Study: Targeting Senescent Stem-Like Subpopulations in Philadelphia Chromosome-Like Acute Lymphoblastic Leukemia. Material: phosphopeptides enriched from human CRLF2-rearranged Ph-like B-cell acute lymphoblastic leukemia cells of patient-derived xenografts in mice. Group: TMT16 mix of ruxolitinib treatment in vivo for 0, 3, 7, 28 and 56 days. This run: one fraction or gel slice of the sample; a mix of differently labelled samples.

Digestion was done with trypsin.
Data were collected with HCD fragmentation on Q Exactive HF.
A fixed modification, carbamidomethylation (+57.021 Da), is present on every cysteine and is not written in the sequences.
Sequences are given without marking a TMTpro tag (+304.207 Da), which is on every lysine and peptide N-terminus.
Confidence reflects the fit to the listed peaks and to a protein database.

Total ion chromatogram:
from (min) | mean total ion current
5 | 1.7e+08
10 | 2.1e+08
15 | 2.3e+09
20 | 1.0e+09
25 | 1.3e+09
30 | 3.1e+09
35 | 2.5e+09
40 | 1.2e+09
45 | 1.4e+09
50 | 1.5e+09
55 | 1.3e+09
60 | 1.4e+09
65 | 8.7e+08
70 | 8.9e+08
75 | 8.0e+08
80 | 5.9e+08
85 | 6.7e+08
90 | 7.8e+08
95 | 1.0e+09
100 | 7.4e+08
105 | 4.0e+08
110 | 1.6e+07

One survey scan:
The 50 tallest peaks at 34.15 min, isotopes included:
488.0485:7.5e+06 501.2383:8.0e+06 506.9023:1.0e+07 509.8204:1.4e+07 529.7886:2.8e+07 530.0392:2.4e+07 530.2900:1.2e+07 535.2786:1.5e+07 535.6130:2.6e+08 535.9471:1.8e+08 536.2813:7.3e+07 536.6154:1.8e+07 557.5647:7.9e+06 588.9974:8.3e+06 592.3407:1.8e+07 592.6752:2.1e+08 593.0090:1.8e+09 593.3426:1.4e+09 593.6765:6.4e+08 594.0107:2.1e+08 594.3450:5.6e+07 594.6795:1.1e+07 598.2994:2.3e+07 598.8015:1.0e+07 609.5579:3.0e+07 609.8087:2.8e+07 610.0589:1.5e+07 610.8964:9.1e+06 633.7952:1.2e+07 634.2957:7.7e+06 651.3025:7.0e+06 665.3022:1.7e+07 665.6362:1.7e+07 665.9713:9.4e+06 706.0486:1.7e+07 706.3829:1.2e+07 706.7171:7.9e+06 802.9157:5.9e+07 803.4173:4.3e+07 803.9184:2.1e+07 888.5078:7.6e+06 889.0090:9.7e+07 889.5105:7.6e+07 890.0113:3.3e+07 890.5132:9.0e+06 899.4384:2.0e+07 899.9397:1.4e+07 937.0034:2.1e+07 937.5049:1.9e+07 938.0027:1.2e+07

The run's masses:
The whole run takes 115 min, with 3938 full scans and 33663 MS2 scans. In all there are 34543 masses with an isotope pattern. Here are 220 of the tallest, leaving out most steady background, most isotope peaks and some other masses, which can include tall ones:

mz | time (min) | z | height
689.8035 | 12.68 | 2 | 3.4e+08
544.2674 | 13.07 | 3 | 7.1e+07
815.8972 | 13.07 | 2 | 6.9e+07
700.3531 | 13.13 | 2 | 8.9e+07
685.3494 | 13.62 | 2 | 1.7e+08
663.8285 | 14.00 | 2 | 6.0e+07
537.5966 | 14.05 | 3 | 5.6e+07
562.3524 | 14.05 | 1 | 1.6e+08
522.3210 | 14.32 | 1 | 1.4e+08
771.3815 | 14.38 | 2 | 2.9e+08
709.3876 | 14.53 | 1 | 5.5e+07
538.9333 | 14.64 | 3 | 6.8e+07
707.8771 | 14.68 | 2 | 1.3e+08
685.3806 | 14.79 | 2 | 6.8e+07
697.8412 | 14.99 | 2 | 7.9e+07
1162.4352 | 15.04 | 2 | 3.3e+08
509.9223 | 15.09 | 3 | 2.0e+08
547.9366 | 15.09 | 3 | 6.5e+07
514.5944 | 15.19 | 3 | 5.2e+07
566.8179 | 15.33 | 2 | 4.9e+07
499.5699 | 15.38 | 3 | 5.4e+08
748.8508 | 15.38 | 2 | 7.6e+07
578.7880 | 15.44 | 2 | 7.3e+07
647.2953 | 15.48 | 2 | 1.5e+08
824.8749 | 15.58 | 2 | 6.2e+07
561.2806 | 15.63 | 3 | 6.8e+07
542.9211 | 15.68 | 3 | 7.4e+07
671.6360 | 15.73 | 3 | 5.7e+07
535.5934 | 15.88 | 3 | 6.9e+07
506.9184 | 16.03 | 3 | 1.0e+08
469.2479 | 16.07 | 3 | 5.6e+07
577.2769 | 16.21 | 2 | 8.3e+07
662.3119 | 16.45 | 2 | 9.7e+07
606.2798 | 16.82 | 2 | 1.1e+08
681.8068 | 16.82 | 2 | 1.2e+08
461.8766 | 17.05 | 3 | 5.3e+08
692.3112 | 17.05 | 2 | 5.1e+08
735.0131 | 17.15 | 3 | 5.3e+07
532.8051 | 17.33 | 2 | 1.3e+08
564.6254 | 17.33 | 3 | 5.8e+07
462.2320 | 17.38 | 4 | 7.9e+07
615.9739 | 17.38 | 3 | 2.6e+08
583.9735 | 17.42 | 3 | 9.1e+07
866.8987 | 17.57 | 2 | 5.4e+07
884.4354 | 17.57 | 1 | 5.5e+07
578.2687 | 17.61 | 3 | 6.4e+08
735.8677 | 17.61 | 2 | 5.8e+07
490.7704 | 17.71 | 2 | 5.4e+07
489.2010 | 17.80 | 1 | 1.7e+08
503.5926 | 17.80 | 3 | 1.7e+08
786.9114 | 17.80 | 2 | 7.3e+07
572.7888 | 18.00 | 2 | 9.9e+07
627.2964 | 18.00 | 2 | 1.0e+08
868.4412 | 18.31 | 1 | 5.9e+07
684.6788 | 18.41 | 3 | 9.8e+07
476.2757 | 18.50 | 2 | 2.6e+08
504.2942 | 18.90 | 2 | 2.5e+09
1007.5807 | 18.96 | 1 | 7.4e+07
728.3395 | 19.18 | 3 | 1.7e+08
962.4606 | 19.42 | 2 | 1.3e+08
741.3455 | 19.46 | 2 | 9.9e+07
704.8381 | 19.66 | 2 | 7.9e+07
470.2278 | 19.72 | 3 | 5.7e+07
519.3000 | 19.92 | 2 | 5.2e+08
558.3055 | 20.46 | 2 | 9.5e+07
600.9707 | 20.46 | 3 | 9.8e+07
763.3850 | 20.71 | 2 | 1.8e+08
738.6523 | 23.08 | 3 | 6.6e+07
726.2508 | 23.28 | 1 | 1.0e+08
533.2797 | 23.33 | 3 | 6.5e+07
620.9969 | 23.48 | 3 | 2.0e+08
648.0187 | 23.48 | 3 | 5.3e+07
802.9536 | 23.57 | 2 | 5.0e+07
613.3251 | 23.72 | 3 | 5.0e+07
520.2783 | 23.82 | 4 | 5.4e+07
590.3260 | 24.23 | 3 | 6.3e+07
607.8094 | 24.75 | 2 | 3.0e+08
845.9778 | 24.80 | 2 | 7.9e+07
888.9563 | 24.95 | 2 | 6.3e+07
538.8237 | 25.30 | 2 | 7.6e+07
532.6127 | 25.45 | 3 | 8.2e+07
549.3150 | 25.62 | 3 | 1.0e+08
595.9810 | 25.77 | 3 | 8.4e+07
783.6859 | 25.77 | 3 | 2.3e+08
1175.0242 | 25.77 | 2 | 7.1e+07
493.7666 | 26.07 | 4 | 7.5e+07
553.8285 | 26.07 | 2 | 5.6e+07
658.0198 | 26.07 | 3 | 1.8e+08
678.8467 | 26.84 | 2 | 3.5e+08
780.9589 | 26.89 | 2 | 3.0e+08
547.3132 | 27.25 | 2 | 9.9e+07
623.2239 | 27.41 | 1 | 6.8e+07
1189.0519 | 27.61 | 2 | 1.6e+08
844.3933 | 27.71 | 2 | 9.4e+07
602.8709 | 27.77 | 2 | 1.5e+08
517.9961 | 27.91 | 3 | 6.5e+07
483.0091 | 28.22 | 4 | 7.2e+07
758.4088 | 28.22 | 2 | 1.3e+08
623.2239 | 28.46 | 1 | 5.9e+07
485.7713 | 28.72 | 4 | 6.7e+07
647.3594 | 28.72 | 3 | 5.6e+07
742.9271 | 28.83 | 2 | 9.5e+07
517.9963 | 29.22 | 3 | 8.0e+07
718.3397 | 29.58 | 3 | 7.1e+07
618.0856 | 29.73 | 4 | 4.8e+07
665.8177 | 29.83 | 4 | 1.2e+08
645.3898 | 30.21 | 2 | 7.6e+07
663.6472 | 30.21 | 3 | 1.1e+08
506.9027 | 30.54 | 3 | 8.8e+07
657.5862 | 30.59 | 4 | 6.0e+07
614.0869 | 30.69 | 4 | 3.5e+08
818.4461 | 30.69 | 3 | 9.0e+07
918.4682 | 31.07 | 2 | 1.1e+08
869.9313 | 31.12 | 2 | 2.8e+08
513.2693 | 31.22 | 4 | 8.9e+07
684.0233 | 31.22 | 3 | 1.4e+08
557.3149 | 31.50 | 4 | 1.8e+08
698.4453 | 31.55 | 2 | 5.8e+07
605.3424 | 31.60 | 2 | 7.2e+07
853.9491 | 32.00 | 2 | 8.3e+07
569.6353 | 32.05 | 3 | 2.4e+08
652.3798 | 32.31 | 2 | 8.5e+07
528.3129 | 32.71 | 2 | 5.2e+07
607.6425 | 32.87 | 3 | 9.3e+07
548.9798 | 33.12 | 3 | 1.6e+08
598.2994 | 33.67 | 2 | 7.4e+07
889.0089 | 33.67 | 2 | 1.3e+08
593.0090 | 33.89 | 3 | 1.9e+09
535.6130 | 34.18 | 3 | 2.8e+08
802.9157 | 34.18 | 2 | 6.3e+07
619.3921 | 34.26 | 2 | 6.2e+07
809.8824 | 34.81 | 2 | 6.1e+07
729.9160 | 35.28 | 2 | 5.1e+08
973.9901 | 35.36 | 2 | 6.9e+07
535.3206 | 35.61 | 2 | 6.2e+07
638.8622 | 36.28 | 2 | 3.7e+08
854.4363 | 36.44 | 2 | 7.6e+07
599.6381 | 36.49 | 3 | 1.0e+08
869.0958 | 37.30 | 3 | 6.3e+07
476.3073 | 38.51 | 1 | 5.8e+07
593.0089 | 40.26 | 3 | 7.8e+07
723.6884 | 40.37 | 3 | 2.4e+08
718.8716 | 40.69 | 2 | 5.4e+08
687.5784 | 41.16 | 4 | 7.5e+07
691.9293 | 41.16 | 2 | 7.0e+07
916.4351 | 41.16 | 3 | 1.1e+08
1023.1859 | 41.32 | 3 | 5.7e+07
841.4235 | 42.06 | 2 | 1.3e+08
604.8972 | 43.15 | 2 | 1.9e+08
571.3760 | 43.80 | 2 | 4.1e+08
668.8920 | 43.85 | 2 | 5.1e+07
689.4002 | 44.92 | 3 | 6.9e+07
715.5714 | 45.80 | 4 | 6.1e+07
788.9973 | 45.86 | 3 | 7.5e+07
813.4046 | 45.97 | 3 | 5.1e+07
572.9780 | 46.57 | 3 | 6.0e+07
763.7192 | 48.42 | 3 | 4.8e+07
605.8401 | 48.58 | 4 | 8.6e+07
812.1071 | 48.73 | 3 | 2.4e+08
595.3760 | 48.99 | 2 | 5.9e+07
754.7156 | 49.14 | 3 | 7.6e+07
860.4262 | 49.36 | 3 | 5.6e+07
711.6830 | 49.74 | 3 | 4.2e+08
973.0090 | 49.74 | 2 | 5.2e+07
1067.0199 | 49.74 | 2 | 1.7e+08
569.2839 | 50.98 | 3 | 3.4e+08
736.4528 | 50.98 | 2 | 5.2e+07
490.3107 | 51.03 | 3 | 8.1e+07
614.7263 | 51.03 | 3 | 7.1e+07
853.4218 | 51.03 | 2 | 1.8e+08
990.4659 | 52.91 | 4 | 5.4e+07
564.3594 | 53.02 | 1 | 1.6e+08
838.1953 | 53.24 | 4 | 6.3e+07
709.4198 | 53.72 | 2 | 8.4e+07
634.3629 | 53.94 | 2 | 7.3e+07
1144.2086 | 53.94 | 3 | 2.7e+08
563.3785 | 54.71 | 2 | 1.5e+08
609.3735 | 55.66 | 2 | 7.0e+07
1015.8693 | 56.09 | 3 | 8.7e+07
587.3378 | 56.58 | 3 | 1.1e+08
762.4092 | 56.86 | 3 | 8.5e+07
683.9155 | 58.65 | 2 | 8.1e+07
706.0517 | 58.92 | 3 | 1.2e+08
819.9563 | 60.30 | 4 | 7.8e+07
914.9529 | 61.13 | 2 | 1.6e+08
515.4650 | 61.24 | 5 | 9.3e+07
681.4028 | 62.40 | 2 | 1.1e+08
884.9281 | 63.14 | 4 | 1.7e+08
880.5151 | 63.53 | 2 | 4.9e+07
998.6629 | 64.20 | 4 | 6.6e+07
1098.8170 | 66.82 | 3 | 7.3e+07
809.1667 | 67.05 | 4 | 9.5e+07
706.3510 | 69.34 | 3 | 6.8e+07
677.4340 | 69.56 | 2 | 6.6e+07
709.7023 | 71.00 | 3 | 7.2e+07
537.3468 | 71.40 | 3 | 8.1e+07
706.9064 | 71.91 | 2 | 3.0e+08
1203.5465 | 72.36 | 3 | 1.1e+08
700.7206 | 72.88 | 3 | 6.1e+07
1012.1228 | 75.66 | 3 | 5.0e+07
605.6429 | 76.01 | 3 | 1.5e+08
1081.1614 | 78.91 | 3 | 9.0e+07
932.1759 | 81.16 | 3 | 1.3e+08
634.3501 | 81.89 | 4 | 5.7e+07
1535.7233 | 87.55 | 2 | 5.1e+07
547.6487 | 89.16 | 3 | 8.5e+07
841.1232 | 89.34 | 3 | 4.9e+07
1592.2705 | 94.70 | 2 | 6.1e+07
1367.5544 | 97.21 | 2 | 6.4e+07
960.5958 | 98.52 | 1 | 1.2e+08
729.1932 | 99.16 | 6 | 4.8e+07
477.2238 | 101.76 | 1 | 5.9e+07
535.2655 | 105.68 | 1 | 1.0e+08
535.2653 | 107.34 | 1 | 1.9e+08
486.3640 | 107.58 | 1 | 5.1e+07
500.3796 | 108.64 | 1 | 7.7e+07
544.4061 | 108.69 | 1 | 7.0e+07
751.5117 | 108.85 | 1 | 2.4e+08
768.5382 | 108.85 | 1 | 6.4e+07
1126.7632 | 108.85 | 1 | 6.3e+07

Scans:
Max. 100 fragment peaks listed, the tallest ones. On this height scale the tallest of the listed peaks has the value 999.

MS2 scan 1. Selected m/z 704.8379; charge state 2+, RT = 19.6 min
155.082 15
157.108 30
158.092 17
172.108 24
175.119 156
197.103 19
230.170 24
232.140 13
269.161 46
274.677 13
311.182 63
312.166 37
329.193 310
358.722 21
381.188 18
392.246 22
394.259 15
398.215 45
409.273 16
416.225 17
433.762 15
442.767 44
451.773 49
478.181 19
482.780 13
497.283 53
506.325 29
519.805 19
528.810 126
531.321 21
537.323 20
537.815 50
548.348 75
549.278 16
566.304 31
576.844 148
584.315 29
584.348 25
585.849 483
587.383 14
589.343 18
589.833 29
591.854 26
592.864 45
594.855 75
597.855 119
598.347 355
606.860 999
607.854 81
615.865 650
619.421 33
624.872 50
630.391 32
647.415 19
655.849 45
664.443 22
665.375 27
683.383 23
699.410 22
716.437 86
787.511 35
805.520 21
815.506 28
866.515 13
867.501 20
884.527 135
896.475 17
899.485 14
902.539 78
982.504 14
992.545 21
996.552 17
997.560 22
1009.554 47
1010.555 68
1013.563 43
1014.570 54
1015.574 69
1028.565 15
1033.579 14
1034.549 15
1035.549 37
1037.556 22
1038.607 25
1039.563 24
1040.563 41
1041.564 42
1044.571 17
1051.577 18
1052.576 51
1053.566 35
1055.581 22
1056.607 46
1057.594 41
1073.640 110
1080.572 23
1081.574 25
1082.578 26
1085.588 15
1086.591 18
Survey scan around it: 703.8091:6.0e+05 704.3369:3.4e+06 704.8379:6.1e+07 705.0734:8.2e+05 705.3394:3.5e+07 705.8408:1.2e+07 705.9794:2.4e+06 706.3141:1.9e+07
First choice: SRVS(ph)VS(ph)PGR
ID confidence: 0.99
What each peak is: [(157.108, "y1-H2O"), (158.092, "y1-NH3"), (175.119, "y1"), (232.140, "y2"), (311.182, "y3-H2O"), (312.166, "y3-NH3"), (329.193, "y3"), (358.722, "b4-H3PO4++"), (392.246, "b1"), (398.215, "y4-H3PO4"), (478.181, "y4-H2O"), (497.283, "y5-H3PO4"), (531.321, "b2-NH3"), (548.348, "b2"), (619.421, "a3"), (630.391, "b3-NH3"), (647.415, "b3"), (655.849, "precursor-H3PO4++"), (716.437, "b4-H3PO4"), (815.506, "b5-H3PO4"), (982.504, "b6-H3PO4")]

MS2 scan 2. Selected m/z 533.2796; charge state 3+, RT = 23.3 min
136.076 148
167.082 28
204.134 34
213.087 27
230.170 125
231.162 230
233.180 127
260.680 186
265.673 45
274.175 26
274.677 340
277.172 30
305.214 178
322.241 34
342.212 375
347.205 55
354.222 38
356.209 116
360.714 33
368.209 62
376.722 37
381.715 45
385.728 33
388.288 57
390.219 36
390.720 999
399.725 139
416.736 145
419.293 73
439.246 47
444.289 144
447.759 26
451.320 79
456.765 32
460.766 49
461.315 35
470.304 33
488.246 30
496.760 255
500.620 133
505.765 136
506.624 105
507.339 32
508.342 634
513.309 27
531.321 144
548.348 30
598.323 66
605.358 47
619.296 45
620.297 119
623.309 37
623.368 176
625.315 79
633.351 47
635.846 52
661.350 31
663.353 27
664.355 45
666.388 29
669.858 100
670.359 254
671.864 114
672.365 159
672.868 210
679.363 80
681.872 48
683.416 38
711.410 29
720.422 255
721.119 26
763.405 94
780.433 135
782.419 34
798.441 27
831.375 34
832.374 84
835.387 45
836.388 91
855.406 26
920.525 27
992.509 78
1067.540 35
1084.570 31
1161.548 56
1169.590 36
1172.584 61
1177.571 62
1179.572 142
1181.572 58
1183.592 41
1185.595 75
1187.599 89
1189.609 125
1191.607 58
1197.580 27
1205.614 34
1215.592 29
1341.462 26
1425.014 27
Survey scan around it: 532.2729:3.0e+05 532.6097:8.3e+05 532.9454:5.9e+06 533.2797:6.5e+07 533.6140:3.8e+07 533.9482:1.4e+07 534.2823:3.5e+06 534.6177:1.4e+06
First choice: RSYS(ph)PDGK
ID confidence: 0.99
What each peak is: [(136.076, "imm(Y)"), (213.087, "PD internal"), (231.162, "b1++"), (265.673, "b2-H2O++"), (274.677, "b2++"), (305.214, "whole tag"), (347.205, "b3-H2O++"), (356.209, "b3++"), (360.714, "y4++"), (390.720, "b4-H3PO4++"), (439.246, "b5-H3PO4++"), (451.320, "y1"), (461.315, "b1"), (496.760, "b6-H3PO4++"), (500.620, "precursor-H3PO4+++"), (508.342, "y2"), (531.321, "b2-NH3"), (548.348, "b2"), (605.358, "y3-H2O"), (623.368, "y3"), (683.416, "a3"), (711.410, "b3"), (720.422, "y4"), (780.433, "b4-H3PO4"), (992.509, "b6-H3PO4")]

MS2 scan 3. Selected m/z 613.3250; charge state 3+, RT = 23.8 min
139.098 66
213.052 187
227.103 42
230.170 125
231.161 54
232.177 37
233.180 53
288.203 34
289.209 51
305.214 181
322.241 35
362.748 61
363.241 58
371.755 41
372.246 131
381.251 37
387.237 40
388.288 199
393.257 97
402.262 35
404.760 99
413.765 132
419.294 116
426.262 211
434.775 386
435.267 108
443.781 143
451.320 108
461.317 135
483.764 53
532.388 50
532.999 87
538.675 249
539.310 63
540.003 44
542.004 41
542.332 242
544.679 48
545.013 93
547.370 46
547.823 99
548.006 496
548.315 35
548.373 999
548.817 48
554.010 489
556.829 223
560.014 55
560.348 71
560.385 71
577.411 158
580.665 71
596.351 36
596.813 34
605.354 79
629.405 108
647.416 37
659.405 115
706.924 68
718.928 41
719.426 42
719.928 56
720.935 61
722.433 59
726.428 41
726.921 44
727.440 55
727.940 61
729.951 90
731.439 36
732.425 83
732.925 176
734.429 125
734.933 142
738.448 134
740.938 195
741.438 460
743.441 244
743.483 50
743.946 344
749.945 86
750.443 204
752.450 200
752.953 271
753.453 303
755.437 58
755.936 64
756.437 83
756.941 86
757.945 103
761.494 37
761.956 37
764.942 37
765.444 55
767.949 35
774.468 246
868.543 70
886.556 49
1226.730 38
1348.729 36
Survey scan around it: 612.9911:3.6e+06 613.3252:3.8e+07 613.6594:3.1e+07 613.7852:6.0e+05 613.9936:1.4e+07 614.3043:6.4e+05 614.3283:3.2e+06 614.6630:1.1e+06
First choice: RVS(ph)RT(ph)PEPK
ID confidence: 0.99
What each peak is: [(231.161, "b1++"), (305.214, "whole tag"), (393.257, "b4-H3PO4++"), (451.320, "y1"), (461.317, "b1"), (483.764, "b5-H3PO4++"), (532.388, "a2"), (548.373, "y2"), (560.385, "b2"), (580.665, "precursor-H3PO4+++"), (596.813, "b7-H3PO4++"), (629.405, "b3-H3PO4"), (659.405, "y3-H2O"), (774.468, "y4")]

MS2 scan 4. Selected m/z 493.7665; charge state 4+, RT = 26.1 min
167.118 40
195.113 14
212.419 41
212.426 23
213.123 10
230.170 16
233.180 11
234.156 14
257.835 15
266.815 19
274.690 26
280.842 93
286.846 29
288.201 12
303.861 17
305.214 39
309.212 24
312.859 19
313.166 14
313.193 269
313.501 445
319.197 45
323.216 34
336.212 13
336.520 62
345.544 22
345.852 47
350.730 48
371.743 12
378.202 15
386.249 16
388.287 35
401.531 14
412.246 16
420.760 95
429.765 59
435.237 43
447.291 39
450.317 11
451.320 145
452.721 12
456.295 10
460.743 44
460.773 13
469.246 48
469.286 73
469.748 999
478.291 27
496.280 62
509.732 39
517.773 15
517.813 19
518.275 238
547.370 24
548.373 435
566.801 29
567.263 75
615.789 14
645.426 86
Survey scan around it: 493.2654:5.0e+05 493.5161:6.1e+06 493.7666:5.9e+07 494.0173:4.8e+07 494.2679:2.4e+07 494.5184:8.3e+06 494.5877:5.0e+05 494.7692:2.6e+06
First choice: RRT(ph)AS(ph)PPPPPK
ID confidence: 0.99
What each peak is: [(167.118, "PP-CO internal"), (195.113, "PP internal"), (266.815, "b3+++"), (274.690, "y2++"), (305.214, "whole tag"), (309.212, "b2++"), (323.216, "y3++"), (350.730, "b3-H3PO4++"), (371.743, "y4++"), (386.249, "b4-H3PO4++"), (435.237, "b4++"), (451.320, "y1"), (469.748, "b5-H3PO4++"), (509.732, "b5-H2O++"), (518.275, "b6-H3PO4++"), (548.373, "y2"), (566.801, "b7-H3PO4++"), (567.263, "b6++"), (615.789, "b7++"), (645.426, "y3")]

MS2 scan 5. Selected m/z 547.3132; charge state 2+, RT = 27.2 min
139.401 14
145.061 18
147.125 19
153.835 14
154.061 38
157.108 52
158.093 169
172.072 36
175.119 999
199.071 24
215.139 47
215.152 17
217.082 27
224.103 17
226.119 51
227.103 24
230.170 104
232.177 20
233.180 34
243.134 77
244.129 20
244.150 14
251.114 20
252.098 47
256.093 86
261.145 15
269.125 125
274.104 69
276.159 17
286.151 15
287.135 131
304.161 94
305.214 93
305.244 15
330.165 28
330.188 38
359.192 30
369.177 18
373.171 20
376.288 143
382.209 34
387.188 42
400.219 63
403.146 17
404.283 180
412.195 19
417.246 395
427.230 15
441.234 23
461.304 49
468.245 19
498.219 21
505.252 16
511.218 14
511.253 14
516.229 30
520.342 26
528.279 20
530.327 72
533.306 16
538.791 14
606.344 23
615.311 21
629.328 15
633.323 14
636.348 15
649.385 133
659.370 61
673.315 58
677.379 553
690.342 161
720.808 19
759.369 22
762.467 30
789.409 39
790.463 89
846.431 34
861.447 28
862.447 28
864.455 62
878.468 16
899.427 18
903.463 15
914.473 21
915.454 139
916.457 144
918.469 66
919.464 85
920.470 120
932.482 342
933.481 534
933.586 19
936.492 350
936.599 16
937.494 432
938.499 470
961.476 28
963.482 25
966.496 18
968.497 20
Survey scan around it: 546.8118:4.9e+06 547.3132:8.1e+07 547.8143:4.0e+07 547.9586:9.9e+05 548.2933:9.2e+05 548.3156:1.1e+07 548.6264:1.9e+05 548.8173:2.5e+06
First choice: VGSEIER
ID confidence: 0.90
What each peak is: [(145.061, "GS internal"), (157.108, "y1-H2O"), (158.093, "y1-NH3"), (175.119, "y1"), (199.071, "SE-H2O internal"), (215.139, "EI-CO internal"), (217.082, "SE internal"), (243.134, "EI internal"), (256.093, "GSE-H2O internal"), (274.104, "GSE internal"), (286.151, "y2-H2O"), (287.135, "y2-NH3"), (304.161, "y2"), (305.214, "whole tag"), (330.165, "SEI internal"), (376.288, "a1"), (387.188, "GSEI internal"), (400.219, "y3-NH3"), (404.283, "b1"), (417.246, "y3"), (461.304, "b2"), (520.342, "a3"), (528.279, "y4-H2O"), (530.327, "b3-H2O"), (615.311, "y5-H2O"), (633.323, "y5"), (649.385, "a4"), (659.370, "b4-H2O"), (673.315, "y6-NH3"), (677.379, "b4"), (690.342, "y6"), (762.467, "a5"), (790.463, "b5")]

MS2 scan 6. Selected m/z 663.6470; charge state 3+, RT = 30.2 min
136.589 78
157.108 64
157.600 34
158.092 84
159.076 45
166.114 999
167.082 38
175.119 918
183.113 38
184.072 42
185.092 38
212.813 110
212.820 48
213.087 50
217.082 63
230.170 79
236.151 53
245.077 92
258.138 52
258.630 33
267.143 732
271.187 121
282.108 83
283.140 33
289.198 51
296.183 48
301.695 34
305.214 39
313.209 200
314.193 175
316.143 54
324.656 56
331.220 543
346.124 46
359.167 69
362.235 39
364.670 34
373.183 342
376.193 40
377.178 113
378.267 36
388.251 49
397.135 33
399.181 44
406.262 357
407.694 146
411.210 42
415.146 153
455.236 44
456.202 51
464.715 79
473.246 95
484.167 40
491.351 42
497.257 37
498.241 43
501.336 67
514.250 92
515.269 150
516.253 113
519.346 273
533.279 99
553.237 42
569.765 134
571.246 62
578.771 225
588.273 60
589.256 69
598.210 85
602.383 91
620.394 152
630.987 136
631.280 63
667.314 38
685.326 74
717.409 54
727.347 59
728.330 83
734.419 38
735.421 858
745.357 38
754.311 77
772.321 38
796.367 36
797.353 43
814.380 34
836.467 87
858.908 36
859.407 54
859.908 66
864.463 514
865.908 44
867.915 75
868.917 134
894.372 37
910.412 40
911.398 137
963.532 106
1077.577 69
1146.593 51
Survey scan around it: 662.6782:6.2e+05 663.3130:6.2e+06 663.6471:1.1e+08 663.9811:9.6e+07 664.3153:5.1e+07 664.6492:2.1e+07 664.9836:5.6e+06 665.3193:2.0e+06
First choice: TLTDEVNS(ph)PDSDRR
ID confidence: 0.99
What each peak is: [(157.108, "y1-H2O"), (157.600, "y2-NH3++"), (158.092, "y1-NH3"), (166.114, "y2++"), (175.119, "y1"), (185.092, "PD-CO internal"), (213.087, "PD internal"), (217.082, "TD internal"), (245.077, "DE internal"), (258.138, "y4-H2O++"), (258.630, "y4-NH3++"), (267.143, "y4++"), (305.214, "whole tag"), (313.209, "y2-H2O"), (314.193, "y2-NH3"), (316.143, "y5-NH3++"), (324.656, "y5++"), (331.220, "y2"), (346.124, "TDE internal"), (359.167, "SDR internal"), (364.670, "y6-NH3++"), (373.183, "y6++"), (378.267, "a1"), (406.262, "b1"), (407.694, "y7-H3PO4++"), (415.146, "PDSD internal"), (464.715, "y8-H3PO4++"), (491.351, "a2"), (501.336, "b2-H2O"), (514.250, "y9-H3PO4++"), (515.269, "y4-H2O"), (516.253, "y4-NH3"), (519.346, "b2"), (533.279, "y4"), (571.246, "PDSDR internal"), (578.771, "y10-H3PO4++"), (602.383, "b3-H2O"), (620.394, "b3"), (630.987, "precursor-H3PO4+++"), (631.280, "y5-NH3"), (717.409, "b4-H2O"), (727.347, "y6-H2O"), (728.330, "y6-NH3"), (735.421, "b4"), (745.357, "y6"), (814.380, "y7-H3PO4"), (836.467, "a5"), (864.463, "b5"), (963.532, "b6"), (1077.577, "b7"), (1146.593, "b8-H3PO4")]

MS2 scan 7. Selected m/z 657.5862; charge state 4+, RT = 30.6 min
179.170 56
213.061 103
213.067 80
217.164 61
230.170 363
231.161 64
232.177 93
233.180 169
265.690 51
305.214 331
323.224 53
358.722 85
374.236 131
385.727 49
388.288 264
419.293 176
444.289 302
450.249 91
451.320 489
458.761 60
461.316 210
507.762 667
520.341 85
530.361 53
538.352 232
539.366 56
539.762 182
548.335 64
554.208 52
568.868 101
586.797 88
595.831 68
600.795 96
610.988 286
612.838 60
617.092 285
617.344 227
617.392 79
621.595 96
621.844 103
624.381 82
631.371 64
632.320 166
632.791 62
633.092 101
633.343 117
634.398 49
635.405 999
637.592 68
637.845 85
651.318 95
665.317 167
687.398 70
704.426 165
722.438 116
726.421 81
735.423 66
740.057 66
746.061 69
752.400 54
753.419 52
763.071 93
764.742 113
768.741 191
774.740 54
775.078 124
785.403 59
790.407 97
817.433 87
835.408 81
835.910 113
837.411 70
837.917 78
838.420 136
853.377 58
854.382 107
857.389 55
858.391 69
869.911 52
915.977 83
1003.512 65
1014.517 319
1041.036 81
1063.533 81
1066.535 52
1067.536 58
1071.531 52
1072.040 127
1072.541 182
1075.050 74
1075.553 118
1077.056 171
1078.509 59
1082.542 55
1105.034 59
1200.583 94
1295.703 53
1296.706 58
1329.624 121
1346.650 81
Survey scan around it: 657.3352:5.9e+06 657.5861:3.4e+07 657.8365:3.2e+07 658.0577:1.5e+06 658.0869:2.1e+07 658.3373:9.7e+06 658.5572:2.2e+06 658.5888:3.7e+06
First choice: RPM(ox)EEDGEEKS(ph)PSK
ID confidence: 0.99
What each peak is: [(231.161, "b1++"), (305.214, "whole tag"), (451.320, "y1"), (461.316, "b1"), (520.341, "y2-H2O"), (538.352, "y2"), (539.762, "b6++"), (568.868, "y5-H3PO4++"), (617.392, "y3-H2O"), (632.791, "b8++"), (633.092, "precursor-H3PO4++++"), (633.343, "precursor-H3PO4++++ isotope"), (635.405, "y3"), (687.398, "b3-H2O"), (704.426, "y4-H3PO4"), (726.421, "y8-H3PO4++"), (858.391, "EEKS(ph) internal"), (1014.517, "b6-CH4SO"), (1078.509, "b6"), (1200.583, "b8-CH4SO"), (1329.624, "b9-CH4SO")]

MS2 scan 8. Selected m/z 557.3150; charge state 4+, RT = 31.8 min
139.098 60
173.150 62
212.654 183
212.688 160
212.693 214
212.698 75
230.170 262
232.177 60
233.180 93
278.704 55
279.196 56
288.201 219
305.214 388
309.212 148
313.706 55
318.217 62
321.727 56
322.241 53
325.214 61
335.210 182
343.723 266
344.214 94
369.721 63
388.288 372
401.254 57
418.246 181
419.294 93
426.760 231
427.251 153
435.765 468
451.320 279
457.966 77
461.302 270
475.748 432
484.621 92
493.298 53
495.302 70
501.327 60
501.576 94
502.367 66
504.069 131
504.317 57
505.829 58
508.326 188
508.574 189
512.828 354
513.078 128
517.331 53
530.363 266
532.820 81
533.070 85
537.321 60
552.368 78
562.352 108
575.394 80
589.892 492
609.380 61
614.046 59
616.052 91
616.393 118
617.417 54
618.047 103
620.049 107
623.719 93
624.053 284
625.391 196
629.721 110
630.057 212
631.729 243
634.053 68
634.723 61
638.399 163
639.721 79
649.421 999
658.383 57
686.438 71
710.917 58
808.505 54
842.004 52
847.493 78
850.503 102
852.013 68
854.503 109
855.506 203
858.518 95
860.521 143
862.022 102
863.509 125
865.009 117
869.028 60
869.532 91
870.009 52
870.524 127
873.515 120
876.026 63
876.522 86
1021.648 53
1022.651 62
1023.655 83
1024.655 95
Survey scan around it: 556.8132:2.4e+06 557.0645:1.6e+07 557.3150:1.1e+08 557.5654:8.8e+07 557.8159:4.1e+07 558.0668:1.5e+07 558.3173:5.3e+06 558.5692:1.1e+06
First choice: RRS(ph)PS(ph)PKPTK
ID confidence: 0.99
What each peak is: [(305.214, "whole tag"), (309.212, "b2++"), (325.214, "y3++"), (343.723, "b3-H3PO4++"), (451.320, "y1"), (475.748, "b5-H3PO4++"), (532.820, "precursor-H3PO4++++"), (533.070, "precursor-H3PO4++++ isotope"), (552.368, "y2"), (589.892, "y5++"), (617.417, "b2"), (649.421, "y3"), (686.438, "b3-H3PO4")]

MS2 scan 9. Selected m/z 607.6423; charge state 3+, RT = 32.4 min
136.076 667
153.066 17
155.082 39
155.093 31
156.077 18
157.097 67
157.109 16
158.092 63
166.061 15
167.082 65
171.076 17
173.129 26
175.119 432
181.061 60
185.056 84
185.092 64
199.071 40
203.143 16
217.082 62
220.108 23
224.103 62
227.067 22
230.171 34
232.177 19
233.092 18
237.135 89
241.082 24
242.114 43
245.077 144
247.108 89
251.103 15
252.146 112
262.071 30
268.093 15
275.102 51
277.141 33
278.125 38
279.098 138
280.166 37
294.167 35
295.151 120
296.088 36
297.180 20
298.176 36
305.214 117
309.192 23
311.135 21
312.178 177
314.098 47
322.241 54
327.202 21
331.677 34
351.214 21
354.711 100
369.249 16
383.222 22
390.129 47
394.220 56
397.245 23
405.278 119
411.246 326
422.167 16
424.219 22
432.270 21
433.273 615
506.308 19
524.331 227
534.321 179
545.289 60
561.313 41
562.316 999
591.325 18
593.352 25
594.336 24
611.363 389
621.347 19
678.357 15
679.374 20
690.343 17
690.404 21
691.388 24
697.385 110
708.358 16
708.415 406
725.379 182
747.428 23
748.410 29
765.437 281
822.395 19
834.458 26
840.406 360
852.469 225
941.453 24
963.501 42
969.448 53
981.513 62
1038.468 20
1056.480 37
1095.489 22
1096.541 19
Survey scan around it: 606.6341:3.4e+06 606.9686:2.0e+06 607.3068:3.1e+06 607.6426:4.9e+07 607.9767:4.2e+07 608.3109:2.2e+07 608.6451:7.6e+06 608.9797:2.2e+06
First choice: QEYDESGPSIVHR
ID confidence: 0.99
What each peak is: [(136.076, "imm(Y)"), (155.082, "GP internal"), (157.097, "PS-CO internal"), (157.109, "y1-H2O"), (158.092, "y1-NH3"), (167.082, "PS-H2O internal"), (175.119, "y1"), (185.092, "PS internal"), (199.071, "ES-H2O internal"), (217.082, "ES internal"), (224.103, "SGP-H2O internal"), (227.067, "DE-H2O internal"), (237.135, "VH internal"), (242.114, "SGP internal"), (245.077, "DE internal"), (251.103, "YD-CO internal"), (279.098, "YD internal"), (280.166, "PSI-H2O internal"), (294.167, "y2-H2O"), (295.151, "y2-NH3"), (297.180, "y5-H2O++"), (298.176, "PSI internal"), (305.214, "whole tag"), (312.178, "y2"), (354.711, "y6++"), (383.222, "y7++"), (394.220, "y3-NH3"), (397.245, "PSIV internal"), (405.278, "a1"), (411.246, "y3"), (433.273, "b1"), (524.331, "y4"), (534.321, "a2"), (545.289, "b2-NH3"), (562.316, "b2"), (593.352, "y5-H2O"), (594.336, "y5-NH3"), (611.363, "y5"), (690.404, "y6-H2O"), (691.388, "y6-NH3"), (697.385, "a3"), (708.358, "b3-NH3"), (708.415, "y6"), (725.379, "b3"), (747.428, "y7-H2O"), (748.410, "y7-NH3"), (765.437, "y7"), (822.395, "b4-H2O"), (834.458, "y8-H2O"), (840.406, "b4"), (852.469, "y8"), (941.453, "a5"), (963.501, "y9-H2O"), (969.448, "b5"), (981.513, "y9"), (1038.468, "b6-H2O"), (1056.480, "b6"), (1095.489, "b7-H2O"), (1096.541, "y10")]

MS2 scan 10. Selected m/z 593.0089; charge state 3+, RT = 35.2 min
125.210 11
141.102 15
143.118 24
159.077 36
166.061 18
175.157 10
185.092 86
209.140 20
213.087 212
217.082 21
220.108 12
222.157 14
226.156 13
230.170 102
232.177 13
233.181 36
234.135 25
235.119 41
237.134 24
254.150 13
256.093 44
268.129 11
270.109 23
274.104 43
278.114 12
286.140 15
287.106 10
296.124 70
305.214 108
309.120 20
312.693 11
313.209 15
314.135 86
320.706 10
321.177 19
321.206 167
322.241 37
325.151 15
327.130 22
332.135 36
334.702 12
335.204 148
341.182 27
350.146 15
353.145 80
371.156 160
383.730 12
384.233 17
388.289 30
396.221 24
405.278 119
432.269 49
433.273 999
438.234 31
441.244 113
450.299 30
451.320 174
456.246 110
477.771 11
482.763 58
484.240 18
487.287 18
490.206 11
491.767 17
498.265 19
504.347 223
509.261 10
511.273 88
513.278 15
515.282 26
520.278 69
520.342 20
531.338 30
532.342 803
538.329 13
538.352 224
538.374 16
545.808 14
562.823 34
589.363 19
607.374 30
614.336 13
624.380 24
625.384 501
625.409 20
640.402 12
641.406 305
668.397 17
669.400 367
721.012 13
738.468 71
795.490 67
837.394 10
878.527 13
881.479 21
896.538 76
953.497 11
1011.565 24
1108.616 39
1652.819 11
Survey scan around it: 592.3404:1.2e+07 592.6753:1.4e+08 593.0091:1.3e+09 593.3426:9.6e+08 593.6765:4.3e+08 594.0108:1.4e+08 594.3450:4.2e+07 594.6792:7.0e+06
First choice: QVHPDTGISSK
ID confidence: 0.99
What each peak is: [(159.077, "TG internal"), (185.092, "PD-CO internal"), (209.140, "VH-CO internal"), (213.087, "PD internal"), (217.082, "DT internal"), (235.119, "HP internal"), (237.134, "VH internal"), (256.093, "DTG-H2O internal"), (274.104, "DTG internal"), (296.124, "PDT-H2O internal"), (305.214, "whole tag"), (314.135, "PDT internal"), (335.204, "b3++"), (350.146, "HPD internal"), (371.156, "PDTG internal"), (383.730, "b4++"), (405.278, "a1"), (433.273, "b1"), (441.244, "b5++"), (451.320, "y1"), (482.763, "b6-H2O++"), (484.240, "PDTGI internal"), (491.767, "b6++"), (504.347, "a2"), (511.273, "b7-H2O++"), (520.278, "b7++"), (520.342, "y2-H2O"), (532.342, "b2"), (538.352, "y2"), (545.808, "y8-H2O++"), (607.374, "y3-H2O"), (614.336, "y9-H2O++"), (625.384, "y3"), (641.406, "a3"), (669.400, "b3"), (738.468, "y4"), (795.490, "y5"), (878.527, "y6-H2O"), (881.479, "b5"), (896.538, "y6"), (1011.565, "y7"), (1108.616, "y8")]

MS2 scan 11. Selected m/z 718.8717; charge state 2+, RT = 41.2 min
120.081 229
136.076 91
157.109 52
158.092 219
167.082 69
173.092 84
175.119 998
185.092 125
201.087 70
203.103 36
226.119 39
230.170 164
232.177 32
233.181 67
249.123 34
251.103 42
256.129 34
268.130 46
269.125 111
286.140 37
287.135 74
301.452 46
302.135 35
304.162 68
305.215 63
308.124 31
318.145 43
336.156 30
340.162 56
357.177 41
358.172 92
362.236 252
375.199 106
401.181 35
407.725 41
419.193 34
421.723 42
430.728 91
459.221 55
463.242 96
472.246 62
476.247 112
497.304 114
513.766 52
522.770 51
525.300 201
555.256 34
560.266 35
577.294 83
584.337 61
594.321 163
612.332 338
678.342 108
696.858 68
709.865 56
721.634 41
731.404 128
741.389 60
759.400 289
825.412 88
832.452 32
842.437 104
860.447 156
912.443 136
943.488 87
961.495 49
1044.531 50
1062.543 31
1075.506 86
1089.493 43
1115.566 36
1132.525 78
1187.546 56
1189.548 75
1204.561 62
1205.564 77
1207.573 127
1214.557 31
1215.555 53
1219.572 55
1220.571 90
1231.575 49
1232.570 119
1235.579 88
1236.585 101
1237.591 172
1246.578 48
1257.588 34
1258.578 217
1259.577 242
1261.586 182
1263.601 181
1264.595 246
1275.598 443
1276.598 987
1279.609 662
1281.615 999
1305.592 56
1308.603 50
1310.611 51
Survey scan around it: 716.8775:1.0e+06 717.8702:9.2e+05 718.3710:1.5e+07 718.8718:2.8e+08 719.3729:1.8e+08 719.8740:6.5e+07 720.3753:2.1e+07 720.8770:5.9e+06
First choice: GYSFTTTAER
ID confidence: 0.99
What each peak is: [(120.081, "imm(F)"), (136.076, "imm(Y)"), (157.109, "y1-H2O"), (158.092, "y1-NH3"), (175.119, "y1"), (287.135, "y2-NH3"), (302.135, "TAE internal"), (304.162, "y2"), (305.215, "whole tag"), (318.145, "SFT-H2O internal"), (336.156, "SFT internal"), (358.172, "y3-NH3"), (362.236, "b1"), (375.199, "y3"), (459.221, "y4-NH3"), (476.247, "y4"), (497.304, "a2"), (525.300, "b2"), (560.266, "y5-NH3"), (577.294, "y5"), (584.337, "a3"), (594.321, "b3-H2O"), (612.332, "b3"), (678.342, "y6"), (709.865, "precursor-H2O++"), (731.404, "a4"), (741.389, "b4-H2O"), (759.400, "b4"), (825.412, "y7"), (832.452, "a5"), (842.437, "b5-H2O"), (860.447, "b5"), (912.443, "y8"), (943.488, "b6-H2O"), (961.495, "b6"), (1044.531, "b7-H2O"), (1062.543, "b7"), (1075.506, "y9"), (1115.566, "b8-H2O")]

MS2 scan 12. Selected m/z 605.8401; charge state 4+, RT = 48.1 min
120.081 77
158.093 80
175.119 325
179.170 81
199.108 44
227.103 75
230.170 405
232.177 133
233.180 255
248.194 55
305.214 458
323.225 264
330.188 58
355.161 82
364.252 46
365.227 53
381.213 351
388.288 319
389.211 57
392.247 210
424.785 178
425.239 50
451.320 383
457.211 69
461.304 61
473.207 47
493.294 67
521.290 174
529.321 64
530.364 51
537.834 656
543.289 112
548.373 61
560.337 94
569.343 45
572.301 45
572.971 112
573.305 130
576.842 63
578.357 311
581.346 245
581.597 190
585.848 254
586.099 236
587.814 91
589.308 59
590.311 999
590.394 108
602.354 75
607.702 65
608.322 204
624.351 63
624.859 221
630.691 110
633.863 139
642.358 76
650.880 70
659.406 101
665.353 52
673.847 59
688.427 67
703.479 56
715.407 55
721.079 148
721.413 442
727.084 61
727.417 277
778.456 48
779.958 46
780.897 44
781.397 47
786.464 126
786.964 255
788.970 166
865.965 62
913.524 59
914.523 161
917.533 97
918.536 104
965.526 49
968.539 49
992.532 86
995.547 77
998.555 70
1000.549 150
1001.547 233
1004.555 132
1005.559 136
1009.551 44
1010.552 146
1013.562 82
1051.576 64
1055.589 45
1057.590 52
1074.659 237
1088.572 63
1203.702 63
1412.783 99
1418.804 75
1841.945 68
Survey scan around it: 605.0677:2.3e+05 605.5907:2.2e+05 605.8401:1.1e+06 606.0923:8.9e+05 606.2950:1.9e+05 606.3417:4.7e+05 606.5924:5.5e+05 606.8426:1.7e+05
First choice: SES(ph)PKEPEQLRK
ID confidence: 0.99
What each peak is: [(305.214, "whole tag"), (355.161, "PEQ internal"), (364.252, "a1"), (392.247, "b1"), (424.785, "y4++"), (451.320, "y1"), (493.294, "a2"), (521.290, "b2"), (529.321, "y6-NH3++"), (537.834, "y6++"), (560.337, "b5-H3PO4++"), (578.357, "y9+++"), (581.346, "precursor-H3PO4++++"), (581.597, "precursor-H3PO4++++ isotope"), (590.311, "b3-H3PO4"), (590.394, "y2-NH3"), (602.354, "y7++"), (624.351, "PEQLR internal"), (624.859, "b6-H3PO4++"), (659.406, "PKE internal"), (673.847, "b6++"), (703.479, "y3-NH3"), (1013.562, "PKEPEQ internal"), (1074.659, "y6"), (1203.702, "y7")]

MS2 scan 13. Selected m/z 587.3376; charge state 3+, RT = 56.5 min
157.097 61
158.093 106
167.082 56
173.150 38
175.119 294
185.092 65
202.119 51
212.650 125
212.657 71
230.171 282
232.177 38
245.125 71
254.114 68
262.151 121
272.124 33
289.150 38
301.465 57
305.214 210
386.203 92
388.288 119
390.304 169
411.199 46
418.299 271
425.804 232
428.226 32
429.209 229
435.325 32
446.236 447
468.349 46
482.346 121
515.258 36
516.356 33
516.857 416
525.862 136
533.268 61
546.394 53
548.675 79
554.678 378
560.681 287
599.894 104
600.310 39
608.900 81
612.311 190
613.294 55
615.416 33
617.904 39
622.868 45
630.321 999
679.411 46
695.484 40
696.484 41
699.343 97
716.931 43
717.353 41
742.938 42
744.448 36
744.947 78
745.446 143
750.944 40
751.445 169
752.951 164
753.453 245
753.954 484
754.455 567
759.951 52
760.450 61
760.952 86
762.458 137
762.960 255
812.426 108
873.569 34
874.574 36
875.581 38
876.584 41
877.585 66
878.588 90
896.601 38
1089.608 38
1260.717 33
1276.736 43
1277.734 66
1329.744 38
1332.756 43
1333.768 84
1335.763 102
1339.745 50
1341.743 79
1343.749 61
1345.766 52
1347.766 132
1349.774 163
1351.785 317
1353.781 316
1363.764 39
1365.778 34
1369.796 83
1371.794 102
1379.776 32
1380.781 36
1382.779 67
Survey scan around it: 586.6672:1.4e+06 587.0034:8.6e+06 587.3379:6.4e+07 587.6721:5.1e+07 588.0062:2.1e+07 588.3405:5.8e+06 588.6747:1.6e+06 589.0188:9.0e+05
First choice: LKLS(ph)PSPSSR
ID confidence: 0.99
What each peak is: [(158.093, "y1-NH3"), (175.119, "y1"), (245.125, "y2-NH3"), (254.114, "SPS-H2O internal"), (262.151, "y2"), (272.124, "SPS internal"), (305.214, "whole tag"), (390.304, "a1"), (418.299, "b1"), (425.804, "b2++"), (428.226, "y4-H2O"), (429.209, "y4-NH3"), (446.236, "y4"), (482.346, "b3++"), (515.258, "y5-H2O"), (516.857, "b4-H3PO4++"), (533.268, "y5"), (554.678, "precursor-H3PO4+++"), (608.900, "b6-H3PO4++"), (612.311, "y6-H2O"), (613.294, "y6-NH3"), (622.868, "y9-H3PO4++"), (630.321, "y6"), (699.343, "y7-H3PO4"), (812.426, "y8-H3PO4")]

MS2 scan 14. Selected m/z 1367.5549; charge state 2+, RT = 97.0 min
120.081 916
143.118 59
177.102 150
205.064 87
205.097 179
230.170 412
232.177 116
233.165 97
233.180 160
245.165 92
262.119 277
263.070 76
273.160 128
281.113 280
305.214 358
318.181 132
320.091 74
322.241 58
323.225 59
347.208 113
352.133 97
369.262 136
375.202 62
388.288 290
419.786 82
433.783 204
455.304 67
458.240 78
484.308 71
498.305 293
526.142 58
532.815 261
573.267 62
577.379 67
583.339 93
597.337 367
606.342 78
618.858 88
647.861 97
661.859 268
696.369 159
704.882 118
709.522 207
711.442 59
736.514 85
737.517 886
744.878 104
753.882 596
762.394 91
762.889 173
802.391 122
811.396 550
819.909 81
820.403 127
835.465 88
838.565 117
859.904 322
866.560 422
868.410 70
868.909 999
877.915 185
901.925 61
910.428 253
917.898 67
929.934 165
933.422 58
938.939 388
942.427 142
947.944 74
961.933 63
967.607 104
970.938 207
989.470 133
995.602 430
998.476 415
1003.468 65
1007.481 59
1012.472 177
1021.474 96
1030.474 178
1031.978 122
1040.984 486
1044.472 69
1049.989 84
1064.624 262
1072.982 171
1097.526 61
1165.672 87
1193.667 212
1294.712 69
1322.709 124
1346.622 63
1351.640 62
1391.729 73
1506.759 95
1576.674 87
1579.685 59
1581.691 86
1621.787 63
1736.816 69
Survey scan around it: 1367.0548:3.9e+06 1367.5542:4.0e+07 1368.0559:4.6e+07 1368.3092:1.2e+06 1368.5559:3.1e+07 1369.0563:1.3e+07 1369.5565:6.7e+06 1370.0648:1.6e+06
First choice: KEES(ph)EES(ph)DDDM(ox)GFGLFD
ID confidence: 0.99
What each peak is: [(120.081, "imm(F)"), (262.119, "GFG internal"), (281.113, "y2"), (305.214, "whole tag"), (318.181, "FGL internal"), (320.091, "DM(ox)G internal"), (352.133, "M(ox)GF internal"), (375.202, "GFGL internal"), (709.522, "a1"), (737.517, "b1"), (838.565, "a2"), (866.560, "b2"), (917.898, "b10-H3PO4++"), (967.607, "a3"), (995.602, "b3"), (1064.624, "b4-H3PO4"), (1193.667, "b5-H3PO4"), (1322.709, "b6-H3PO4")]

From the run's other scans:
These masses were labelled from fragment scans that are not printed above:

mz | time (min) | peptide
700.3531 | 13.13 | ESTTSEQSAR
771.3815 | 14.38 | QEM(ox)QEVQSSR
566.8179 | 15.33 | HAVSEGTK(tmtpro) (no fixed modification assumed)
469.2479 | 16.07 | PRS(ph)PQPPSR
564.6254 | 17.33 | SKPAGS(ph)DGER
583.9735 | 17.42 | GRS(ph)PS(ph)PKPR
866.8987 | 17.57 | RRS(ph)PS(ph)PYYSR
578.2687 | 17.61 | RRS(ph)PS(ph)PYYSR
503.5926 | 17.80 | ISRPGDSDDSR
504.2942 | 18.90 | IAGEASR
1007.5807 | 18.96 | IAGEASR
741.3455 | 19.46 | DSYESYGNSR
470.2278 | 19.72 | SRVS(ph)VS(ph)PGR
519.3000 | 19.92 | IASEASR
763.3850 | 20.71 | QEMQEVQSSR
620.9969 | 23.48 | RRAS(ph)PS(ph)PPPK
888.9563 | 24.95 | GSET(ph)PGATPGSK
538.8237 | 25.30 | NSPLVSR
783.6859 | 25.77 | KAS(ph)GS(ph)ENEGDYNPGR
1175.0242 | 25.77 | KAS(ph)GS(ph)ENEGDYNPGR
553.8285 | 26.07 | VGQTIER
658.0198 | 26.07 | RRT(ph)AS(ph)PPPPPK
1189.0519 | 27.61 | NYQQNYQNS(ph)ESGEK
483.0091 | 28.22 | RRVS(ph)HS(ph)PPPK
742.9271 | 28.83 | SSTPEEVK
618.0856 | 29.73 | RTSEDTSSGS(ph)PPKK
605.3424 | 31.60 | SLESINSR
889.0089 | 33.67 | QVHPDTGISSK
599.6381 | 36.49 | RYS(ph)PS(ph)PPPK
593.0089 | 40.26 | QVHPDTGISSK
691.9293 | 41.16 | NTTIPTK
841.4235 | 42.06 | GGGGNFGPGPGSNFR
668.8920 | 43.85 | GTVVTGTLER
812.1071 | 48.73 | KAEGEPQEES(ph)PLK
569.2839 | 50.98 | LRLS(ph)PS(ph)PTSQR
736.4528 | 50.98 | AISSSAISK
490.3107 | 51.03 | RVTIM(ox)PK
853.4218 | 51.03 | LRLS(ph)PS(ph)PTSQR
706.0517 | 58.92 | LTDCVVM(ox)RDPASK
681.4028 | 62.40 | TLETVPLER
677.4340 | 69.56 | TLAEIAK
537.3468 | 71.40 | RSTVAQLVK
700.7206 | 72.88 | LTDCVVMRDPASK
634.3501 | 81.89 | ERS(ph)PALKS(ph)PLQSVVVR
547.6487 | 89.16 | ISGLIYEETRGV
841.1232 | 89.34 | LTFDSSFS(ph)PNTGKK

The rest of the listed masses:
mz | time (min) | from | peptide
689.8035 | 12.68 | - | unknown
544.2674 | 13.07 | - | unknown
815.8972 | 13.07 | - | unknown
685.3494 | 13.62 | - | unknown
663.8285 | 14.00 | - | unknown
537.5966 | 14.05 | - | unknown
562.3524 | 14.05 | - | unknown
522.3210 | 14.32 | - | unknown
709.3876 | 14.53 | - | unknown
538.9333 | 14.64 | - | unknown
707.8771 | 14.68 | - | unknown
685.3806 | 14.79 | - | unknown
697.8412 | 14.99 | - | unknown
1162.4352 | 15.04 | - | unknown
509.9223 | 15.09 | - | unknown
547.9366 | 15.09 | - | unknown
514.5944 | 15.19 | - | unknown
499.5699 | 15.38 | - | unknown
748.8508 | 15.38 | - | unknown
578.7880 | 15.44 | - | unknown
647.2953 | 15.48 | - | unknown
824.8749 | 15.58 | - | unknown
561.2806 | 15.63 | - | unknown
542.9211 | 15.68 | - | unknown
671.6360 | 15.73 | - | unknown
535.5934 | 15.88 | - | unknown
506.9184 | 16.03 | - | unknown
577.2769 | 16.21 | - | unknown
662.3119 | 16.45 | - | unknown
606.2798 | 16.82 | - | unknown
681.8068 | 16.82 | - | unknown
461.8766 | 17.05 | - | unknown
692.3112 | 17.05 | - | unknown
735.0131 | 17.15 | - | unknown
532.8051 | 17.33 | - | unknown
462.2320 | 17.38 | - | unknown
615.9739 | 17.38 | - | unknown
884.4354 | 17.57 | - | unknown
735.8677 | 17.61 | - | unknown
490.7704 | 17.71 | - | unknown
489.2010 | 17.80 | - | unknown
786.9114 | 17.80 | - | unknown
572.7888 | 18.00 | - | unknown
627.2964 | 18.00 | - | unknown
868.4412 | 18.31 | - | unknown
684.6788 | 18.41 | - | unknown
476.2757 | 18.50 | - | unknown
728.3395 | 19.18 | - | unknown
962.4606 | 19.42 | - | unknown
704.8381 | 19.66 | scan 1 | SRVS(ph)VS(ph)PGR
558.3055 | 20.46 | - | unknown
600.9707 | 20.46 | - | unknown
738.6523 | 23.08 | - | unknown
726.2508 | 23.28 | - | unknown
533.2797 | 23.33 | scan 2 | RSYS(ph)PDGK
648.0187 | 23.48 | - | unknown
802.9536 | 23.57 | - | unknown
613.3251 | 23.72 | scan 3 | RVS(ph)RT(ph)PEPK
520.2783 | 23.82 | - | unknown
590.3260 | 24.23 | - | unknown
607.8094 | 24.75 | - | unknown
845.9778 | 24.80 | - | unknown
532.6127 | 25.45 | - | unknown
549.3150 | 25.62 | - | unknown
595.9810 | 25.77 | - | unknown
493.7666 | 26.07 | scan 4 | RRT(ph)AS(ph)PPPPPK
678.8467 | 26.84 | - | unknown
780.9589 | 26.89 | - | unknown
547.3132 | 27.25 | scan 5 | VGSEIER
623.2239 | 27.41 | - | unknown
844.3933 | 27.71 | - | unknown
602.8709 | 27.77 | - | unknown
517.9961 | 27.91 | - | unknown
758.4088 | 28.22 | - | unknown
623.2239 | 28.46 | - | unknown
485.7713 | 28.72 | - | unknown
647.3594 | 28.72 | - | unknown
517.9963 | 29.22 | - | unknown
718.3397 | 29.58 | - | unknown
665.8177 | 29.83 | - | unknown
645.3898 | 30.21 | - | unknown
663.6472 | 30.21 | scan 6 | TLTDEVNS(ph)PDSDRR
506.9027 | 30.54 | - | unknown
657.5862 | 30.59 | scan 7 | RPM(ox)EEDGEEKS(ph)PSK
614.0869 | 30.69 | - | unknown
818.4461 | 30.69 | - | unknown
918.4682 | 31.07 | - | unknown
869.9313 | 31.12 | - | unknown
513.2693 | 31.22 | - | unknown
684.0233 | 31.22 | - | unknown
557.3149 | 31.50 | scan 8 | RRS(ph)PS(ph)PKPTK
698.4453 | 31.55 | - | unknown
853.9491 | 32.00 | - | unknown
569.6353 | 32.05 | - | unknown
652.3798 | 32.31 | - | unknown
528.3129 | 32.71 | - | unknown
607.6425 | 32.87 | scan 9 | QEYDESGPSIVHR
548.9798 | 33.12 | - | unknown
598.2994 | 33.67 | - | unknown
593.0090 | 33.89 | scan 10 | QVHPDTGISSK
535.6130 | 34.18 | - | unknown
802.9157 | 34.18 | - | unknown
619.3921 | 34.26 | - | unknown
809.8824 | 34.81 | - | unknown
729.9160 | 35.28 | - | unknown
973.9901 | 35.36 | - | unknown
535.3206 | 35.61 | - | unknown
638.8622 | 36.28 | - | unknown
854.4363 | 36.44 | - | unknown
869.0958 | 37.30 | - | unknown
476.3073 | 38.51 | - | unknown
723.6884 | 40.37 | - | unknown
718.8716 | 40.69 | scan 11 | GYSFTTTAER
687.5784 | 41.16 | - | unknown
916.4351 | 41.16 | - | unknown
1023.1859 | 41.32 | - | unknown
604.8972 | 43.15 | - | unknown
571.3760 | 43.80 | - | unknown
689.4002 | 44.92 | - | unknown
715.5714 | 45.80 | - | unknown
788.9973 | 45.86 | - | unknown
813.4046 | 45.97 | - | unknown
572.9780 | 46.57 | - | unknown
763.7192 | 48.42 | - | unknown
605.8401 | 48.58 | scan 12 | SES(ph)PKEPEQLRK
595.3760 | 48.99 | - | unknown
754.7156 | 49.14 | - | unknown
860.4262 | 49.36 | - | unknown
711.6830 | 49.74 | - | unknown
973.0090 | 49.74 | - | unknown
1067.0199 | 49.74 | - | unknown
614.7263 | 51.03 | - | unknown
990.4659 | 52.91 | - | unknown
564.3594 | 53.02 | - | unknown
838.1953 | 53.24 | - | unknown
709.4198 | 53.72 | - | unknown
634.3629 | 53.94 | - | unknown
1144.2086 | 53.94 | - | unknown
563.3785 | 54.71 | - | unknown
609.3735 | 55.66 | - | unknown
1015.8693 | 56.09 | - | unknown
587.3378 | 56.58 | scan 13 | LKLS(ph)PSPSSR
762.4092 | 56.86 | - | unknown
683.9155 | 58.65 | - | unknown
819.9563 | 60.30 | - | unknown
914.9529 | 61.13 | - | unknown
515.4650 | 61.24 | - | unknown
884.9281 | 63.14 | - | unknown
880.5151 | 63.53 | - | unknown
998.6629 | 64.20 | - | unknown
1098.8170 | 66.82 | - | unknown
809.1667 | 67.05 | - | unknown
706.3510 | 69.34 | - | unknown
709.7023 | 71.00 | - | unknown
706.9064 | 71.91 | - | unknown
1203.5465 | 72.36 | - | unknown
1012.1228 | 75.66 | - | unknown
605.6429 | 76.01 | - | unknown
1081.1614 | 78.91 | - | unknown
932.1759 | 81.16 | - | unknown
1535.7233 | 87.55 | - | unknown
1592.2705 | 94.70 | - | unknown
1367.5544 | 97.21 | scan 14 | KEES(ph)EES(ph)DDDM(ox)GFGLFD
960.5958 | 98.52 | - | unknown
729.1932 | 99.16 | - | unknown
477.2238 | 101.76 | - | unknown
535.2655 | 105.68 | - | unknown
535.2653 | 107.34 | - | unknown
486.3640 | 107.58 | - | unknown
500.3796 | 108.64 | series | likely a PEG-type polymer or detergent, in a series with steps of C2H4O
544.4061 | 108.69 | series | likely a PEG-type polymer or detergent, in a series with steps of C2H4O
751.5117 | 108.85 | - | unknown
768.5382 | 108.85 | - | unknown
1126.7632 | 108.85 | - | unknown